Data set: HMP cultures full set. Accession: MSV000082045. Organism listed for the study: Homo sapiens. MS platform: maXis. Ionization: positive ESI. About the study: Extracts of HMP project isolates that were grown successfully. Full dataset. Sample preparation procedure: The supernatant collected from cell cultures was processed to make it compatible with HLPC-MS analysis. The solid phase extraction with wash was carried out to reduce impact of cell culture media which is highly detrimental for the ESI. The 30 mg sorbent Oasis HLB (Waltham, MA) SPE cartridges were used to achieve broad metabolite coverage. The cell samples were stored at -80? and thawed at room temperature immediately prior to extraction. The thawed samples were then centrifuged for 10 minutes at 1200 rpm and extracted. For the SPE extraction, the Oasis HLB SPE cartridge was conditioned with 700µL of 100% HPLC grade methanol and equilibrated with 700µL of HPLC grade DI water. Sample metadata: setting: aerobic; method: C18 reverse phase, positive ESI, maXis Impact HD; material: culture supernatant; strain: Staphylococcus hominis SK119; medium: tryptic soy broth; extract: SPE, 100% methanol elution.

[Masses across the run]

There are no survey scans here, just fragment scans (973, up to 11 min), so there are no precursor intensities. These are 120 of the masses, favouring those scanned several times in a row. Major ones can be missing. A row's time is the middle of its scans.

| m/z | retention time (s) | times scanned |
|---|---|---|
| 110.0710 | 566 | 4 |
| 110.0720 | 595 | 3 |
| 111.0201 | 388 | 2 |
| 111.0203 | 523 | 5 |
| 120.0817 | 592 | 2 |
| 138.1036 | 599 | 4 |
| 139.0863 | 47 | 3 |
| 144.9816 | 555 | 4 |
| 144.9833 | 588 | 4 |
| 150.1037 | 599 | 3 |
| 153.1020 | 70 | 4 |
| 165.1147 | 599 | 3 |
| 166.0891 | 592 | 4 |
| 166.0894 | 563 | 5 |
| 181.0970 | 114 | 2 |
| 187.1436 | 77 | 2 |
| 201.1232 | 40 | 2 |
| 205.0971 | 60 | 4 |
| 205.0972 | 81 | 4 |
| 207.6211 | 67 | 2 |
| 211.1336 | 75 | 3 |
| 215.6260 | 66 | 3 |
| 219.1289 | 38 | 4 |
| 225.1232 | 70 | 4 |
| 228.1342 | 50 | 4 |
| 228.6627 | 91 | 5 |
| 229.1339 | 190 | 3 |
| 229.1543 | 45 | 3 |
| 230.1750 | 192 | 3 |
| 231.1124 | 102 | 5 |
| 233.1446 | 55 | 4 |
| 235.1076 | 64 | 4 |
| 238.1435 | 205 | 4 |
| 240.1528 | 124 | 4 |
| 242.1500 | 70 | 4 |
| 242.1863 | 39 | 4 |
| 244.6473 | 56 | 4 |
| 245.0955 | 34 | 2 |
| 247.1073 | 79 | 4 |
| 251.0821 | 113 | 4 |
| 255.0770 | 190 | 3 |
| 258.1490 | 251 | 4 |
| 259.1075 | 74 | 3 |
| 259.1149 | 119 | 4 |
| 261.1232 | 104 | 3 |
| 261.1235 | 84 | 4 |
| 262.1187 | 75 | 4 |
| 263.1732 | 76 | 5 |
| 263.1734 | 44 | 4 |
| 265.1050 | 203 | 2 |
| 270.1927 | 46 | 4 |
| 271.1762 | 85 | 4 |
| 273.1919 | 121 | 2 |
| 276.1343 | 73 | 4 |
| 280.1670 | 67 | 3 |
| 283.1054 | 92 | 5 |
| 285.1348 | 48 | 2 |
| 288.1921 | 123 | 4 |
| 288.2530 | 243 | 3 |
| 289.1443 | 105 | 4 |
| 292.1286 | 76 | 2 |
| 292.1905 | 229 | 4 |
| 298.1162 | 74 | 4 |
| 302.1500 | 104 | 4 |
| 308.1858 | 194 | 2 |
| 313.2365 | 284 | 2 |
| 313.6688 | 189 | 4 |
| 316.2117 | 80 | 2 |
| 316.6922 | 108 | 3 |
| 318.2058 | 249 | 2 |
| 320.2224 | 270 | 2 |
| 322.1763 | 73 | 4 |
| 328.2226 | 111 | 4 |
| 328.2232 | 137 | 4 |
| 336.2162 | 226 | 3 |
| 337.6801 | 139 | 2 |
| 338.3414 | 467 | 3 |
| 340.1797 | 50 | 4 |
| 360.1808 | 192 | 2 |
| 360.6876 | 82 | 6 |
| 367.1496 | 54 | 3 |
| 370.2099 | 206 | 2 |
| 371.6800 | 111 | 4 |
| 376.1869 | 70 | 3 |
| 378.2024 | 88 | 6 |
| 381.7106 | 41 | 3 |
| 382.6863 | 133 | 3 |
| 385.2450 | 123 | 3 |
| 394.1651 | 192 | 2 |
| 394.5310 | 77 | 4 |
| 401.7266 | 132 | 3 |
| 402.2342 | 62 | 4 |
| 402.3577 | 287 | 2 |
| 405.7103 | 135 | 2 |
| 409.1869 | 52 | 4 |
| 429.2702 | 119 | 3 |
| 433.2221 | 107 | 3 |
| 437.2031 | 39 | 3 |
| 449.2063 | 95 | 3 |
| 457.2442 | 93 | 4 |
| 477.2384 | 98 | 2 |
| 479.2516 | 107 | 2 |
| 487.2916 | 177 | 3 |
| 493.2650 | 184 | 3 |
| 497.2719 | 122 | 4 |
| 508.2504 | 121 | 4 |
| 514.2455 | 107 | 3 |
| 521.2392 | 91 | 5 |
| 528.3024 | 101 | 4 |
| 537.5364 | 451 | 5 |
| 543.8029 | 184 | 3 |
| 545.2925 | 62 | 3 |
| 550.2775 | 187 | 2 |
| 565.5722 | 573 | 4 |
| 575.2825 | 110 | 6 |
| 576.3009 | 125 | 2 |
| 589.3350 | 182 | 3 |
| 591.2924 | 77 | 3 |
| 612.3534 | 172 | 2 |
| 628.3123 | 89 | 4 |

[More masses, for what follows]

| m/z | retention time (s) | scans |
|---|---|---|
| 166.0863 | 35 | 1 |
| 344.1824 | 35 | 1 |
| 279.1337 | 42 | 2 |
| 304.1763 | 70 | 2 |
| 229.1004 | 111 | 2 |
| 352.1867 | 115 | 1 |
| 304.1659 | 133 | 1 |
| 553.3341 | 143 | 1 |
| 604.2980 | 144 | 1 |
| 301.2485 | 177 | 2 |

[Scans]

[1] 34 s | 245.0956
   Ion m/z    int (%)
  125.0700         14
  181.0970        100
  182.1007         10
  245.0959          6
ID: Tentatively Cyclo(L-Pro-OMet), C[S+]([O-])CCC1NC(=O)C2CCCN2C1=O or a related isomer (C10H16N2O3S, [M+H]+). Likely class: Carboxylic acids and derivatives.
Peaks: 245.0959 C10H17N2O3S+ precursor; 181.0970 C9H13N2O2+; 125.0700 C6H9N2O+

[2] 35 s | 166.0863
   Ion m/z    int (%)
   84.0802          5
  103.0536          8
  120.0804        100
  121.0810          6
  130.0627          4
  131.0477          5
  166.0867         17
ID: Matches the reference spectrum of Phenylalanine. Formula C9H11NO2, ion [M+H]+, structure NC(Cc1ccccc1)C(=O)O. (Organic acids and derivatives / Carboxylic acids and derivatives).
Peaks: 166.0867 C9H12NO2+ precursor; 131.0477 C9H7O+; 103.0536 C8H7+

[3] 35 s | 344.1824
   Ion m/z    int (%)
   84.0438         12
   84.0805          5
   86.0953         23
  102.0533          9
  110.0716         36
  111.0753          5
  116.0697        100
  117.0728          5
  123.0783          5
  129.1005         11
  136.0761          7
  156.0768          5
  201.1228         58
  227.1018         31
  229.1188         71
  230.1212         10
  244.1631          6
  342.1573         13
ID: Tentatively Val-Glu-Pro, CC(C)C(N)C(=O)NC(CCC(=O)O)C(=O)N1CCCC1C(=O)O or a related isomer (C15H25N3O6, [M+H]+). Likely class: Carboxylic acids and derivatives.
Peaks: 244.1631 C11H22N3O3+; 229.1188 C10H17N2O4+; 227.1018 C10H15N2O4+; 201.1228 C9H17N2O3+; 156.0768 C6H10N3O2+; 136.0761 C8H10NO+; 129.1005 C6H13N2O+; 116.0697 C5H10NO2+; 110.0716 C5H8N3+; 102.0533 C4H8NO2+; 86.0953 C5H12N+; 84.0805 C5H10N+; 84.0438 C4H6NO+

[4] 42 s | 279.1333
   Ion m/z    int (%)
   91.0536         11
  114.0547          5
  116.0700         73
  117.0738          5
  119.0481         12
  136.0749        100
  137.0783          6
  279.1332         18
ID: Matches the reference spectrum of tyrosyl-proline. Formula C14H18N2O4, ion [M+H]+, structure NC(Cc1ccc(O)cc1)C(=O)N1CCCC1C(=O)O. Compound class: Carboxylic acids and derivatives.
Peaks: 279.1332 C14H19N2O4+ precursor; 136.0749 C8H10NO+ tyrosine immonium; 119.0481 C8H7O+; 116.0700 C5H10NO2+ (piece *N1CCCC1C(=O)O); 114.0547 C5H8NO2+ (piece *N1CCCC1C(=O)O); 91.0536 C7H7+ benzyl/tropylium

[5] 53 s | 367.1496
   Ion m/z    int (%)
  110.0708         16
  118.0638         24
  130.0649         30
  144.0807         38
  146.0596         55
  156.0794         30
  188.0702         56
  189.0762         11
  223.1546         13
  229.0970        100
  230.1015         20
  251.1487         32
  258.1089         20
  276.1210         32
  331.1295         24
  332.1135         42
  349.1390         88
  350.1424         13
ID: [M+H]+ of C17H22N2O7; probably 1-beta-D-Glucopyranosyl-L-tryptophan, NC(Cc1cn(C2OC(CO)C(O)C(O)C2O)c2ccccc12)C(=O)O or a near isomer.
Peaks: 349.1390 C17H21N2O6+; 332.1135 C17H18NO6+; 331.1295 C17H19N2O5+; 276.1210 C15H18NO4+; 258.1089 C12H18O6+•; 229.0970 C13H13N2O2+; 223.1546 C13H21NO2+•; 188.0702 C11H10NO2+; 156.0794 C11H10N+; 146.0596 C9H8NO+; 144.0807 C10H10N+; 130.0649 C9H8N+; 118.0638 C8H8N+

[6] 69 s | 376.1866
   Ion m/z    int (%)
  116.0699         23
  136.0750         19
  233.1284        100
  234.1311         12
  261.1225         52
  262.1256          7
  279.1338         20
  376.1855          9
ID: [M+H]+ of C19H25N3O5; probably Pro-Tyr-Pro, O=C(NC(Cc1ccc(O)cc1)C(=O)N1CCCC1C(=O)O)C1CCCN1 or a near isomer.
Peaks: 376.1855 C19H26N3O5+ precursor; 279.1338 C14H19N2O4+; 261.1225 C14H17N2O3+; 233.1284 C13H17N2O2+; 136.0750 C8H10NO+; 116.0699 C5H10NO2+

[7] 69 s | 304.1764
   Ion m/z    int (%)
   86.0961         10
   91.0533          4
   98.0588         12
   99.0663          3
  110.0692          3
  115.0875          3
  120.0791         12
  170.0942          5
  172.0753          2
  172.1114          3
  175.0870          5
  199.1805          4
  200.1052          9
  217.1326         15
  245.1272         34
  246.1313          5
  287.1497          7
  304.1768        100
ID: [M+H]+ of C15H21N5O2; probably N=C(N)NCCCC1NC(=O)C(Cc2ccccc2)NC1=O or a near isomer. Likely class: Carboxylic acids and derivatives.
Peaks: 304.1768 C15H22N5O2+ precursor; 287.1497 C15H19N4O2+; 245.1272 C14H17N2O2+; 217.1326 C13H17N2O+; 200.1052 C13H14NO+; 175.0870 C10H11N2O+; 172.1114 C12H14N+; 172.0753 C11H10NO+; 98.0588 C5H8NO+; 91.0533 C7H7+; 86.0961 C5H12N+

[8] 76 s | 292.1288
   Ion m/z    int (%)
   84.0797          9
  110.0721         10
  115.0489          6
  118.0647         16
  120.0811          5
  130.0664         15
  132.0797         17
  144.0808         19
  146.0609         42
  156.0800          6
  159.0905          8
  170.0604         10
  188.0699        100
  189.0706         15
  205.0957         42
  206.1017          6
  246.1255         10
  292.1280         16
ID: [M+H]+ of C14H17N3O4; probably NC(CO)C(=O)NC(Cc1c[nH]c2ccccc12)C(=O)O or a near isomer. Likely class: Carboxylic acids and derivatives.
Peaks: 292.1280 C14H18N3O4+ precursor; 205.0957 C11H13N2O2+; 188.0699 C11H10NO2+; 170.0604 C11H8NO+; 159.0905 C10H11N2+; 156.0800 C11H10N+; 144.0808 C10H10N+; 132.0797 C9H10N+; 118.0647 C8H8N+; 115.0489 C4H7N2O2+; 84.0797 C5H10N+

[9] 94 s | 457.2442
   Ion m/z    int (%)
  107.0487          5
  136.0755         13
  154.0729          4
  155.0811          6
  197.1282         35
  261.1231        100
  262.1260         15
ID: Tentatively Mabetailiamide, CC(C)C1NC(=O)C2CCCN2C(=O)C(Cc2ccc(O)cc2)NC(=O)C2CCCN2C1=O or a related isomer (C24H32N4O5, [M+H]+). Likely class: Carboxylic acids and derivatives.
Peaks: 261.1231 C14H17N2O3+; 197.1282 C10H17N2O2+; 155.0811 C7H11N2O2+; 136.0755 C8H10NO+; 107.0487 C7H7O+

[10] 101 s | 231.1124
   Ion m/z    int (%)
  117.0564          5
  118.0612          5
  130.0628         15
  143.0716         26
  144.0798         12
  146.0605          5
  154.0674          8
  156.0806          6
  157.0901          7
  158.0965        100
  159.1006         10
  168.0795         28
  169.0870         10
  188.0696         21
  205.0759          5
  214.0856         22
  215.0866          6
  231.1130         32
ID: Tentative: Tetrahydroharman-3-carboxylic acid (C13H14N2O2, [M+H]+), CC1NC(C(=O)O)Cc2c1[nH]c1ccccc21, or a close isomer. (Alkaloids and derivatives > Harmala alkaloids).
Peaks: 231.1130 C13H15N2O2+ precursor; 214.0856 C13H12NO2+; 188.0696 C11H10NO2+; 168.0795 C12H10N+; 158.0965 C11H12N+; 156.0806 C11H10N+; 146.0605 C9H8NO+; 144.0798 C10H10N+; 143.0716 C10H9N+•

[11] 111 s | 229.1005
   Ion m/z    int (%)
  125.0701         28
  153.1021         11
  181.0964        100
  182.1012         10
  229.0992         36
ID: Tentatively cyclo(methionylpropyl), CSCCC1NC(=O)C2CCCN2C1=O or a related isomer (C10H16N2O2S, [M+H]+).
Peaks: 229.0992 C10H17N2O2S+ precursor; 181.0964 C9H13N2O2+; 153.1021 C8H13N2O+; 125.0701 C6H9N2O+

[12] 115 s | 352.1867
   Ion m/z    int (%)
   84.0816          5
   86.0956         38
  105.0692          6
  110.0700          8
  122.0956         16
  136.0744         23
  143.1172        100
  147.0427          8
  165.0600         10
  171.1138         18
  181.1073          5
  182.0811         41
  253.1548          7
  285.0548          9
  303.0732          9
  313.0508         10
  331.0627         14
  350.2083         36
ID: Tentatively Gly-Leu-Tyr, CC(C)CC(NC(=O)CN)C(=O)NC(Cc1ccc(O)cc1)C(=O)O or a related isomer (C17H25N3O5, [M+H]+).
Candidates for C17H25N3O5 [M+H]+, with the chance of each: 29% Gly-Leu-Tyr, CC(C)CC(NC(=O)CN)C(=O)NC(Cc1ccc(O)cc1)C(=O)O; 16% Gly-Ile-Tyr, CCC(C)C(NC(=O)CN)C(=O)NC(Cc1ccc(O)cc1)C(=O)O; 55% something else
Peaks: 253.1548 C13H21N2O3+; 182.0811 C9H12NO3+; 181.1073 C7H17O5+; 147.0427 C9H7O2+; 143.1172 C7H15N2O+; 136.0744 C8H10NO+; 122.0956 C8H12N+; 110.0700 C5H8N3+; 105.0692 C8H9+; 86.0956 C5H12N+; 84.0816 C5H10N+

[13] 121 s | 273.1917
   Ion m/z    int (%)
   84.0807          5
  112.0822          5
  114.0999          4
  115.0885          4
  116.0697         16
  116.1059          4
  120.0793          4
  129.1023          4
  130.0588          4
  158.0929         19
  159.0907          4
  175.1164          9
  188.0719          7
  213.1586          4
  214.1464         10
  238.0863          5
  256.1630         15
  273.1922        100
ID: Formula C12H24N4O3, ion [M+H]+. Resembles Arg-C6:0 (NC(N)=NCCCC(NC(=O)CCCCC)C(=O)O) but not peak for peak; possibly an isomer.
Peaks: 273.1922 C12H25N4O3+ precursor; 256.1630 C12H22N3O3+; 213.1586 C11H21N2O2+; 116.1059 C6H14NO+; 116.0697 C5H10NO2+; 84.0807 C5H10N+

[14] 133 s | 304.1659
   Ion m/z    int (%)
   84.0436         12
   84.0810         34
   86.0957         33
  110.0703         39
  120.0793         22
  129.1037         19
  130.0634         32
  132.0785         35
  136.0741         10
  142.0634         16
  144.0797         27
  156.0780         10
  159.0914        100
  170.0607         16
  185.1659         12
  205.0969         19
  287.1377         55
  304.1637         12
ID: Tentatively tryptophylvaline, CC(C)C(NC(=O)C(N)Cc1c[nH]c2ccccc12)C(=O)O or a related isomer (C16H21N3O3, [M+H]+). Likely class: Carboxylic acids and derivatives.
Peaks: 304.1637 C16H22N3O3+ precursor; 287.1377 C16H19N2O3+; 205.0969 C11H13N2O2+; 159.0914 C10H11N2+; 144.0797 C10H10N+; 142.0634 C10H8N+; 136.0741 C8H10NO+; 130.0634 C9H8N+; 110.0703 C5H8N3+; 86.0957 C5H12N+; 84.0810 C5H10N+; 84.0436 C4H6NO+

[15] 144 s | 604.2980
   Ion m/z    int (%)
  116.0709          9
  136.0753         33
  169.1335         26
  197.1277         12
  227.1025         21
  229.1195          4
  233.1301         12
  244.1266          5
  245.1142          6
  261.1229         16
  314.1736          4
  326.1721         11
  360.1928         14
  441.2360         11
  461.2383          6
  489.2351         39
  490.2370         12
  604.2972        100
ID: [M+H]+ of C29H41N5O9; probably beta-casochemotide-1, CC(C)C(NC(=O)C1CCCN1C(=O)C(N)Cc1ccc(O)cc1)C(=O)NC(CCC(=O)O)C(=O)N1CCCC1C(=O)O or a near isomer. Likely class: Polypeptides.
Peaks: 604.2972 C29H42N5O9+ precursor; 441.2360 C25H33N2O5+; 314.1736 C19H24NO3+; 261.1229 C14H17N2O3+; 244.1266 C10H18N3O4+; 233.1301 C18H17+; 227.1025 C10H15N2O4+; 197.1277 C10H17N2O2+; 169.1335 C9H17N2O+; 136.0753 C8H10NO+; 116.0709 C5H10NO2+

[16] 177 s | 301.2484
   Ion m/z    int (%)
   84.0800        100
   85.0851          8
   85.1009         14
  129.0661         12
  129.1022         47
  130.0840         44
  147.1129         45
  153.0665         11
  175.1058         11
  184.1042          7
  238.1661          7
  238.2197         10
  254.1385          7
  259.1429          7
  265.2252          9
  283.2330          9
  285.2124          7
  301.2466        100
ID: [M+H]+ of C16H32N2O3; probably Lys-C10:0, CCCCCCCCCC(=O)NC(CCCCN)C(=O)O or a near isomer. Likely class: Carboxylic acids and derivatives.
Candidates for C16H32N2O3 [M+H]+, with the chance of each: 31% Lys-C10:0, CCCCCCCCCC(=O)NC(CCCCN)C(=O)O; 9% C10:0 N-Acyl Lysine, CCCCCCCCCC(=O)NCCCCC(N)C(=O)O; 60% something else
Peaks: 301.2466 C16H33N2O3+ precursor; 265.2252 C16H29N2O+; 175.1058 C7H15N2O3+; 147.1129 C6H15N2O2+; 129.1022 C6H13N2O+; 129.0661 C5H9N2O2+; 85.1009 C6H13+; 84.0800 C5H10N+

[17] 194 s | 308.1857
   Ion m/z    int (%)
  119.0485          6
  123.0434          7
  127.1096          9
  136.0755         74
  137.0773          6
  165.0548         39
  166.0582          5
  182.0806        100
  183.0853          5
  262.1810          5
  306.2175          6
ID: [M+H]+, C17H25NO4, CCCCCCCC(=O)NC(Cc1ccc(O)cc1)C(=O)O, Tyr-C8:0 [level 2] Isomers are not excluded. Compound class: Organic acids and derivatives > Carboxylic acids and derivatives.
Peaks: 262.1810 C16H24NO2+; 182.0806 C9H12NO3+ (piece *NC(Cc1ccc(O)cc1)C(=O)O); 165.0548 C9H9O3+ (piece *C(Cc1ccc(O)cc1)C(=O)O); 136.0755 C8H10NO+ tyrosine immonium; 123.0434 C7H7O2+; 119.0485 C8H7O+

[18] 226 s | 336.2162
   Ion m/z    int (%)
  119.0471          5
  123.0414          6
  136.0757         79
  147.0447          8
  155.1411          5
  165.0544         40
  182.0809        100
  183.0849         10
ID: Level 2: C10:0 N-Acyl Tyrosine | C19H29NO4 | [M+H]+ | CCCCCCCCCC(=O)NC(Cc1ccc(O)cc1)C(=O)O. Belongs to Carboxylic acids and derivatives.
Peaks: 182.0809 C9H12NO3+ (piece *NC(Cc1ccc(O)cc1)C(=O)O); 165.0544 C9H9O3+ (piece *C(Cc1ccc(O)cc1)C(=O)O); 136.0757 C8H10NO+ tyrosine immonium

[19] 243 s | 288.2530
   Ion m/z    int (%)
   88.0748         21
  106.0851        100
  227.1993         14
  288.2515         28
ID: [M+H]+ of C16H33NO3: Lauryl diethanolamide, CCCCCCCCCCCC(=O)N(CCO)CCO, or an isomer much like it. Likely class: Fatty Acyls.
Candidates for C16H33NO3 [M+H]+, with the chance of each: 15% Lauryl diethanolamide, CCCCCCCCCCCC(=O)N(CCO)CCO; 85% something else
Peaks: 288.2515 C16H34NO3+ precursor; 227.1993 C14H27O2+; 106.0851 C4H12NO2+; 88.0748 C4H10NO+

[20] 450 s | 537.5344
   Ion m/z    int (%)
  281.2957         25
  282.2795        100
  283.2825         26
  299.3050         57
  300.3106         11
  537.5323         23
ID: Tentatively N-[2-(hexadecanoylamino)ethyl]hexadecanamide, CCCCCCCCCCCCCCCC(=O)NCCNC(=O)CCCCCCCCCCCCCCC or a related isomer (C34H68N2O2, [M+H]+). Likely class: Fatty Acyls.
Peaks: 537.5323 C34H69N2O2+ precursor; 299.3050 C18H39N2O+; 282.2795 C18H36NO+; 281.2957 C18H37N2+

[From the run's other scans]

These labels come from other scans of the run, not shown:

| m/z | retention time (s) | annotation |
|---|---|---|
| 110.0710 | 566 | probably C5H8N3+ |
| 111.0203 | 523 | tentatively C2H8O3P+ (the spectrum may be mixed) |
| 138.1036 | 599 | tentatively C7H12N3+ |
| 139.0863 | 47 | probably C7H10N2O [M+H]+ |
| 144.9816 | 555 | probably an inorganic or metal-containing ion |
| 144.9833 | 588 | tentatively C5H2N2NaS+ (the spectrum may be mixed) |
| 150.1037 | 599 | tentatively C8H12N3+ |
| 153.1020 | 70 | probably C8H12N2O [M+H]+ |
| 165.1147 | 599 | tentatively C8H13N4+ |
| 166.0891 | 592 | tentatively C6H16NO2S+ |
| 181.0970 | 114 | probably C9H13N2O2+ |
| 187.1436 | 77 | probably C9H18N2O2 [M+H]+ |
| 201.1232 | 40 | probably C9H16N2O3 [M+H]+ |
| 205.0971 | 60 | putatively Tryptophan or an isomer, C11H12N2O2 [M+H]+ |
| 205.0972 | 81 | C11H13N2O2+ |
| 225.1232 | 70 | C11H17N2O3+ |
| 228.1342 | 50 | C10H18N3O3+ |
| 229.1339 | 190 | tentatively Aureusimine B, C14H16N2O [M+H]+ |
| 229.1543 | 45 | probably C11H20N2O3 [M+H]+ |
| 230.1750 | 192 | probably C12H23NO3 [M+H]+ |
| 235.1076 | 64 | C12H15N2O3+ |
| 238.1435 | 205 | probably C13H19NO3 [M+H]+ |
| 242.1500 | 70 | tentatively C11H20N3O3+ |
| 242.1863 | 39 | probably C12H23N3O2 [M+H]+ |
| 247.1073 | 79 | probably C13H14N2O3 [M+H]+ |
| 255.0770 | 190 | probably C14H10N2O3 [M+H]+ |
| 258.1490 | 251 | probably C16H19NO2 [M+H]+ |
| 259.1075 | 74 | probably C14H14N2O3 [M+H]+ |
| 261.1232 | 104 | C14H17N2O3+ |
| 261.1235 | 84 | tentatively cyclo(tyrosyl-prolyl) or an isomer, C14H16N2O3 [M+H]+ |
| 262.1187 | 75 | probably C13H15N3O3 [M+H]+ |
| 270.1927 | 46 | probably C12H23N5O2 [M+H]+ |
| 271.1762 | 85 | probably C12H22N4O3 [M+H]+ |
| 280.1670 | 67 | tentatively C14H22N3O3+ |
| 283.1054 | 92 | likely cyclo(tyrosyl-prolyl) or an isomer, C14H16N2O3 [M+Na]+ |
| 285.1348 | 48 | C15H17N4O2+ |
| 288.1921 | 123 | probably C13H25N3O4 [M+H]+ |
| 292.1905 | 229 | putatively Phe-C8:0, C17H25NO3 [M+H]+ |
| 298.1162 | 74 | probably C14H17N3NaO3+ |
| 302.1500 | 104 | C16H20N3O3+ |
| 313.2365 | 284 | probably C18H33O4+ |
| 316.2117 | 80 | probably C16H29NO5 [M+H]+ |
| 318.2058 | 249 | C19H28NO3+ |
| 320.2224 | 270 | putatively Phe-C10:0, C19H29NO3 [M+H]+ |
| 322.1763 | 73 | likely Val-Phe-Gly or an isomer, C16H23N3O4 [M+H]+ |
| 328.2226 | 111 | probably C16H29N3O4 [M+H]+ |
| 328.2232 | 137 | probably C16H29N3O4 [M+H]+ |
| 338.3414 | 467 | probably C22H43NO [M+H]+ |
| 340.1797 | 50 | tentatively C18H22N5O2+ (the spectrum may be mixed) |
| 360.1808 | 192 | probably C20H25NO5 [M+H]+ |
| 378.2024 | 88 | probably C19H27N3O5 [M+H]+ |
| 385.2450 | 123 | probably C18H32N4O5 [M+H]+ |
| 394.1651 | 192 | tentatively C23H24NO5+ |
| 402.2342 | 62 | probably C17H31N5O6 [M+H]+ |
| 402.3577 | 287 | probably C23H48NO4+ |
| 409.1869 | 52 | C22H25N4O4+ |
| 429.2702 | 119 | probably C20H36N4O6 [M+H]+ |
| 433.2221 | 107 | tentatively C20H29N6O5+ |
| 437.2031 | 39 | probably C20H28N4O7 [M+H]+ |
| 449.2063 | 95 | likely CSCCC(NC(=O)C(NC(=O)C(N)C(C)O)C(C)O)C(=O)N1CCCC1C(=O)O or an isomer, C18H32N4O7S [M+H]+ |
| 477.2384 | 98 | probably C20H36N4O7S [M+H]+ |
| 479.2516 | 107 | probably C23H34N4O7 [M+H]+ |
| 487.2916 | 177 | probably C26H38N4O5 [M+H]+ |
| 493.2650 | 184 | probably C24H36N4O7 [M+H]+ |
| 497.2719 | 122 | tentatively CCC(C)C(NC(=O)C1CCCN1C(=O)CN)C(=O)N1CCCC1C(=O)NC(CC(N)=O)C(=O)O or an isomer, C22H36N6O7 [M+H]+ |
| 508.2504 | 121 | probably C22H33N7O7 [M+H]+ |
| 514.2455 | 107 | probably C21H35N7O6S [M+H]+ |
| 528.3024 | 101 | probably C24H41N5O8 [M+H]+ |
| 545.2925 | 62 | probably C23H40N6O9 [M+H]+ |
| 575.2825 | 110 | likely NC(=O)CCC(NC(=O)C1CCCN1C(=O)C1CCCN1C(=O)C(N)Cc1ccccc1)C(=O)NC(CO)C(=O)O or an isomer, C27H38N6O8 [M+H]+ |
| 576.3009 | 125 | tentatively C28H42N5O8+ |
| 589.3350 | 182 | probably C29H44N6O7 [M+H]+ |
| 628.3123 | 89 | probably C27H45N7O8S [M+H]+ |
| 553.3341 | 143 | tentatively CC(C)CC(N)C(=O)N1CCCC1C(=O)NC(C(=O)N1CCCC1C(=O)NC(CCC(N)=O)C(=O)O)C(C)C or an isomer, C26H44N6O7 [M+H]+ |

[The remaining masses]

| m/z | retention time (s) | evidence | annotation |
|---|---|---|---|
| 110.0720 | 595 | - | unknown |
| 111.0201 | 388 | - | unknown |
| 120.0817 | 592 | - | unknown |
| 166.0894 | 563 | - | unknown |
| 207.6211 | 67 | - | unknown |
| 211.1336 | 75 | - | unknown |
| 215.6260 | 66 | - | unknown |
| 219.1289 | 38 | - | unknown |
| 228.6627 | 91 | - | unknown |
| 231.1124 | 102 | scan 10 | tentatively Tetrahydroharman-3-carboxylic acid or an isomer, C13H14N2O2 [M+H]+ |
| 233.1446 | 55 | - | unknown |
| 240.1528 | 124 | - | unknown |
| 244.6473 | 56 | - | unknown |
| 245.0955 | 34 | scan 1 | tentatively Cyclo(L-Pro-OMet) or an isomer, C10H16N2O3S [M+H]+ |
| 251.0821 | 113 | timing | probably [M+Na]+ of the molecule that gives 229.1004 (tentatively cyclo(methionylpropyl) or an isomer) |
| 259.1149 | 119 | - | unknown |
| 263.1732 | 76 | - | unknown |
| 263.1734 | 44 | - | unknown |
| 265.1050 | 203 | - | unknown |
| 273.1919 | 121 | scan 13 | tentatively Arg-C6:0 or an isomer, C12H24N4O3 [M+H]+ |
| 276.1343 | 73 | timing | probably [M+NH4]+ of the molecule that gives 259.1075 (C14H14N2O3) |
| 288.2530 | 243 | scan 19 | Lauryl diethanolamide or an isomer, C16H33NO3 [M+H]+, usually a lab contaminant |
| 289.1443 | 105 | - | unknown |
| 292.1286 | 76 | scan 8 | likely NC(CO)C(=O)NC(Cc1c[nH]c2ccccc12)C(=O)O or an isomer, C14H17N3O4 [M+H]+ |
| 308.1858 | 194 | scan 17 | putatively Tyr-C8:0, C17H25NO4 [M+H]+ |
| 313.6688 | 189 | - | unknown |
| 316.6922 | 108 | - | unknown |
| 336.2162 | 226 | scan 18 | putatively C10:0 N-Acyl Tyrosine, C19H29NO4 [M+H]+ |
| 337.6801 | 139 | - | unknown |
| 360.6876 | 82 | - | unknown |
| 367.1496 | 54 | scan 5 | likely 1-beta-D-Glucopyranosyl-L-tryptophan or an isomer, C17H22N2O7 [M+H]+ |
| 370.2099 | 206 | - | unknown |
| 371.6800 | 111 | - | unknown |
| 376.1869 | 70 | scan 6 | likely Pro-Tyr-Pro or an isomer, C19H25N3O5 [M+H]+ |
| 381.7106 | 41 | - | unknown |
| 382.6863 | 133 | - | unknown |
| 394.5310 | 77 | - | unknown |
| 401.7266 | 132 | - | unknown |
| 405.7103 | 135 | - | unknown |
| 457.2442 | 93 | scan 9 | tentatively Mabetailiamide or an isomer, C24H32N4O5 [M+H]+ |
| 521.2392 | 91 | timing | probably [2M+H]+ of the molecule that gives 283.1054 (likely cyclo(tyrosyl-prolyl) or an isomer) |
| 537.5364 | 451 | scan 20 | tentatively N-[2-(hexadecanoylamino)ethyl]hexadecanamide or an isomer, C34H68N2O2 [M+H]+, usually a lab contaminant |
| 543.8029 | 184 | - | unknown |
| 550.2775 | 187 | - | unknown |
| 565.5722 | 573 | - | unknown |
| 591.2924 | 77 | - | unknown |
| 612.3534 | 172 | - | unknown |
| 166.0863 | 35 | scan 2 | putatively Phenylalanine, C9H11NO2 [M+H]+ |
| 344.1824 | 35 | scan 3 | tentatively Val-Glu-Pro or an isomer, C15H25N3O6 [M+H]+ |
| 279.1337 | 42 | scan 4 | putatively tyrosyl-proline, C14H18N2O4 [M+H]+ |
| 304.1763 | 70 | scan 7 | likely N=C(N)NCCCC1NC(=O)C(Cc2ccccc2)NC1=O or an isomer, C15H21N5O2 [M+H]+ |
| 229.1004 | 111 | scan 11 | tentatively cyclo(methionylpropyl) or an isomer, C10H16N2O2S [M+H]+ |
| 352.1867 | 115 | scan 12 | tentatively Gly-Leu-Tyr or an isomer, C17H25N3O5 [M+H]+ |
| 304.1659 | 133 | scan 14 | tentatively tryptophylvaline or an isomer, C16H21N3O3 [M+H]+ |
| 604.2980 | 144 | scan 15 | likely beta-casochemotide-1 or an isomer, C29H41N5O9 [M+H]+ |
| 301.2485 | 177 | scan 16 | likely Lys-C10:0 or an isomer, C16H32N2O3 [M+H]+ |

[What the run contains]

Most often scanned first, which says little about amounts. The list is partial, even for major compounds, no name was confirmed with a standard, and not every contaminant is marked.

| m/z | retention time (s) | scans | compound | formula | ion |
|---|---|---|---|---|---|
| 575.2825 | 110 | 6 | likely NC(=O)CCC(NC(=O)C1CCCN1C(=O)C1CCCN1C(=O)C(N)Cc1ccccc1)C(=O)NC(CO)C(=O)O or an isomer | C27H38N6O8 | [M+H]+ |
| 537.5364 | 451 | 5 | tentatively N-[2-(hexadecanoylamino)ethyl]hexadecanamide or an isomer, usually a lab contaminant | C34H68N2O2 | [M+H]+ |
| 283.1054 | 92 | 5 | likely cyclo(tyrosyl-prolyl) or an isomer | C14H16N2O3 | [M+Na]+ |
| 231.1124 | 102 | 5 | tentatively Tetrahydroharman-3-carboxylic acid or an isomer | C13H14N2O2 | [M+H]+ |
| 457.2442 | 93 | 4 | tentatively Mabetailiamide or an isomer | C24H32N4O5 | [M+H]+ |
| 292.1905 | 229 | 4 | putatively Phe-C8:0 | C17H25NO3 | [M+H]+ |
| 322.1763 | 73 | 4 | likely Val-Phe-Gly or an isomer | C16H23N3O4 | [M+H]+ |
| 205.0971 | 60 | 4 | putatively Tryptophan or an isomer | C11H12N2O2 | [M+H]+ |
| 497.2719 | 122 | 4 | tentatively CCC(C)C(NC(=O)C1CCCN1C(=O)CN)C(=O)N1CCCC1C(=O)NC(CC(N)=O)C(=O)O or an isomer | C22H36N6O7 | [M+H]+ |
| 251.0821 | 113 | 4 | tentatively cyclo(methionylpropyl) or an isomer | C10H16N2O2S | probably [M+Na]+ |
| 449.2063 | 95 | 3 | likely CSCCC(NC(=O)C(NC(=O)C(N)C(C)O)C(C)O)C(=O)N1CCCC1C(=O)O or an isomer | C18H32N4O7S | [M+H]+ |
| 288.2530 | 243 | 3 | Lauryl diethanolamide or an isomer, usually a lab contaminant | C16H33NO3 | [M+H]+ |
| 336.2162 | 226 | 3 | putatively C10:0 N-Acyl Tyrosine | C19H29NO4 | [M+H]+ |
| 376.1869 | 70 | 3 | likely Pro-Tyr-Pro or an isomer | C19H25N3O5 | [M+H]+ |
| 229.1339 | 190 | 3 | tentatively Aureusimine B | C14H16N2O | [M+H]+ |
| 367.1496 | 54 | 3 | likely 1-beta-D-Glucopyranosyl-L-tryptophan or an isomer | C17H22N2O7 | [M+H]+ |
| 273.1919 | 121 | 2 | tentatively Arg-C6:0 or an isomer | C12H24N4O3 | [M+H]+ |
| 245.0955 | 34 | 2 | tentatively Cyclo(L-Pro-OMet) or an isomer | C10H16N2O3S | [M+H]+ |
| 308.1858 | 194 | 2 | putatively Tyr-C8:0 | C17H25NO4 | [M+H]+ |
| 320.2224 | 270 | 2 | putatively Phe-C10:0 | C19H29NO3 | [M+H]+ |
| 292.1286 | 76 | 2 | likely NC(CO)C(=O)NC(Cc1c[nH]c2ccccc12)C(=O)O or an isomer | C14H17N3O4 | [M+H]+ |
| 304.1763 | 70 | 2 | likely N=C(N)NCCCC1NC(=O)C(Cc2ccccc2)NC1=O or an isomer | C15H21N5O2 | [M+H]+ |
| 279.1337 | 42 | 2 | putatively tyrosyl-proline | C14H18N2O4 | [M+H]+ |
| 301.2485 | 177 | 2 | likely Lys-C10:0 or an isomer | C16H32N2O3 | [M+H]+ |
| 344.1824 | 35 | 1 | tentatively Val-Glu-Pro or an isomer | C15H25N3O6 | [M+H]+ |
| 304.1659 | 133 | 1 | tentatively tryptophylvaline or an isomer | C16H21N3O3 | [M+H]+ |
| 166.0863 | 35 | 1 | putatively Phenylalanine | C9H11NO2 | [M+H]+ |
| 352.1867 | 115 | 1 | tentatively Gly-Leu-Tyr or an isomer | C17H25N3O5 | [M+H]+ |
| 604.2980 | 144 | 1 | likely beta-casochemotide-1 or an isomer | C29H41N5O9 | [M+H]+ |
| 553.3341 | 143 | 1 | tentatively CC(C)CC(N)C(=O)N1CCCC1C(=O)NC(C(=O)N1CCCC1C(=O)NC(CCC(N)=O)C(=O)O)C(C)C or an isomer | C26H44N6O7 | [M+H]+ |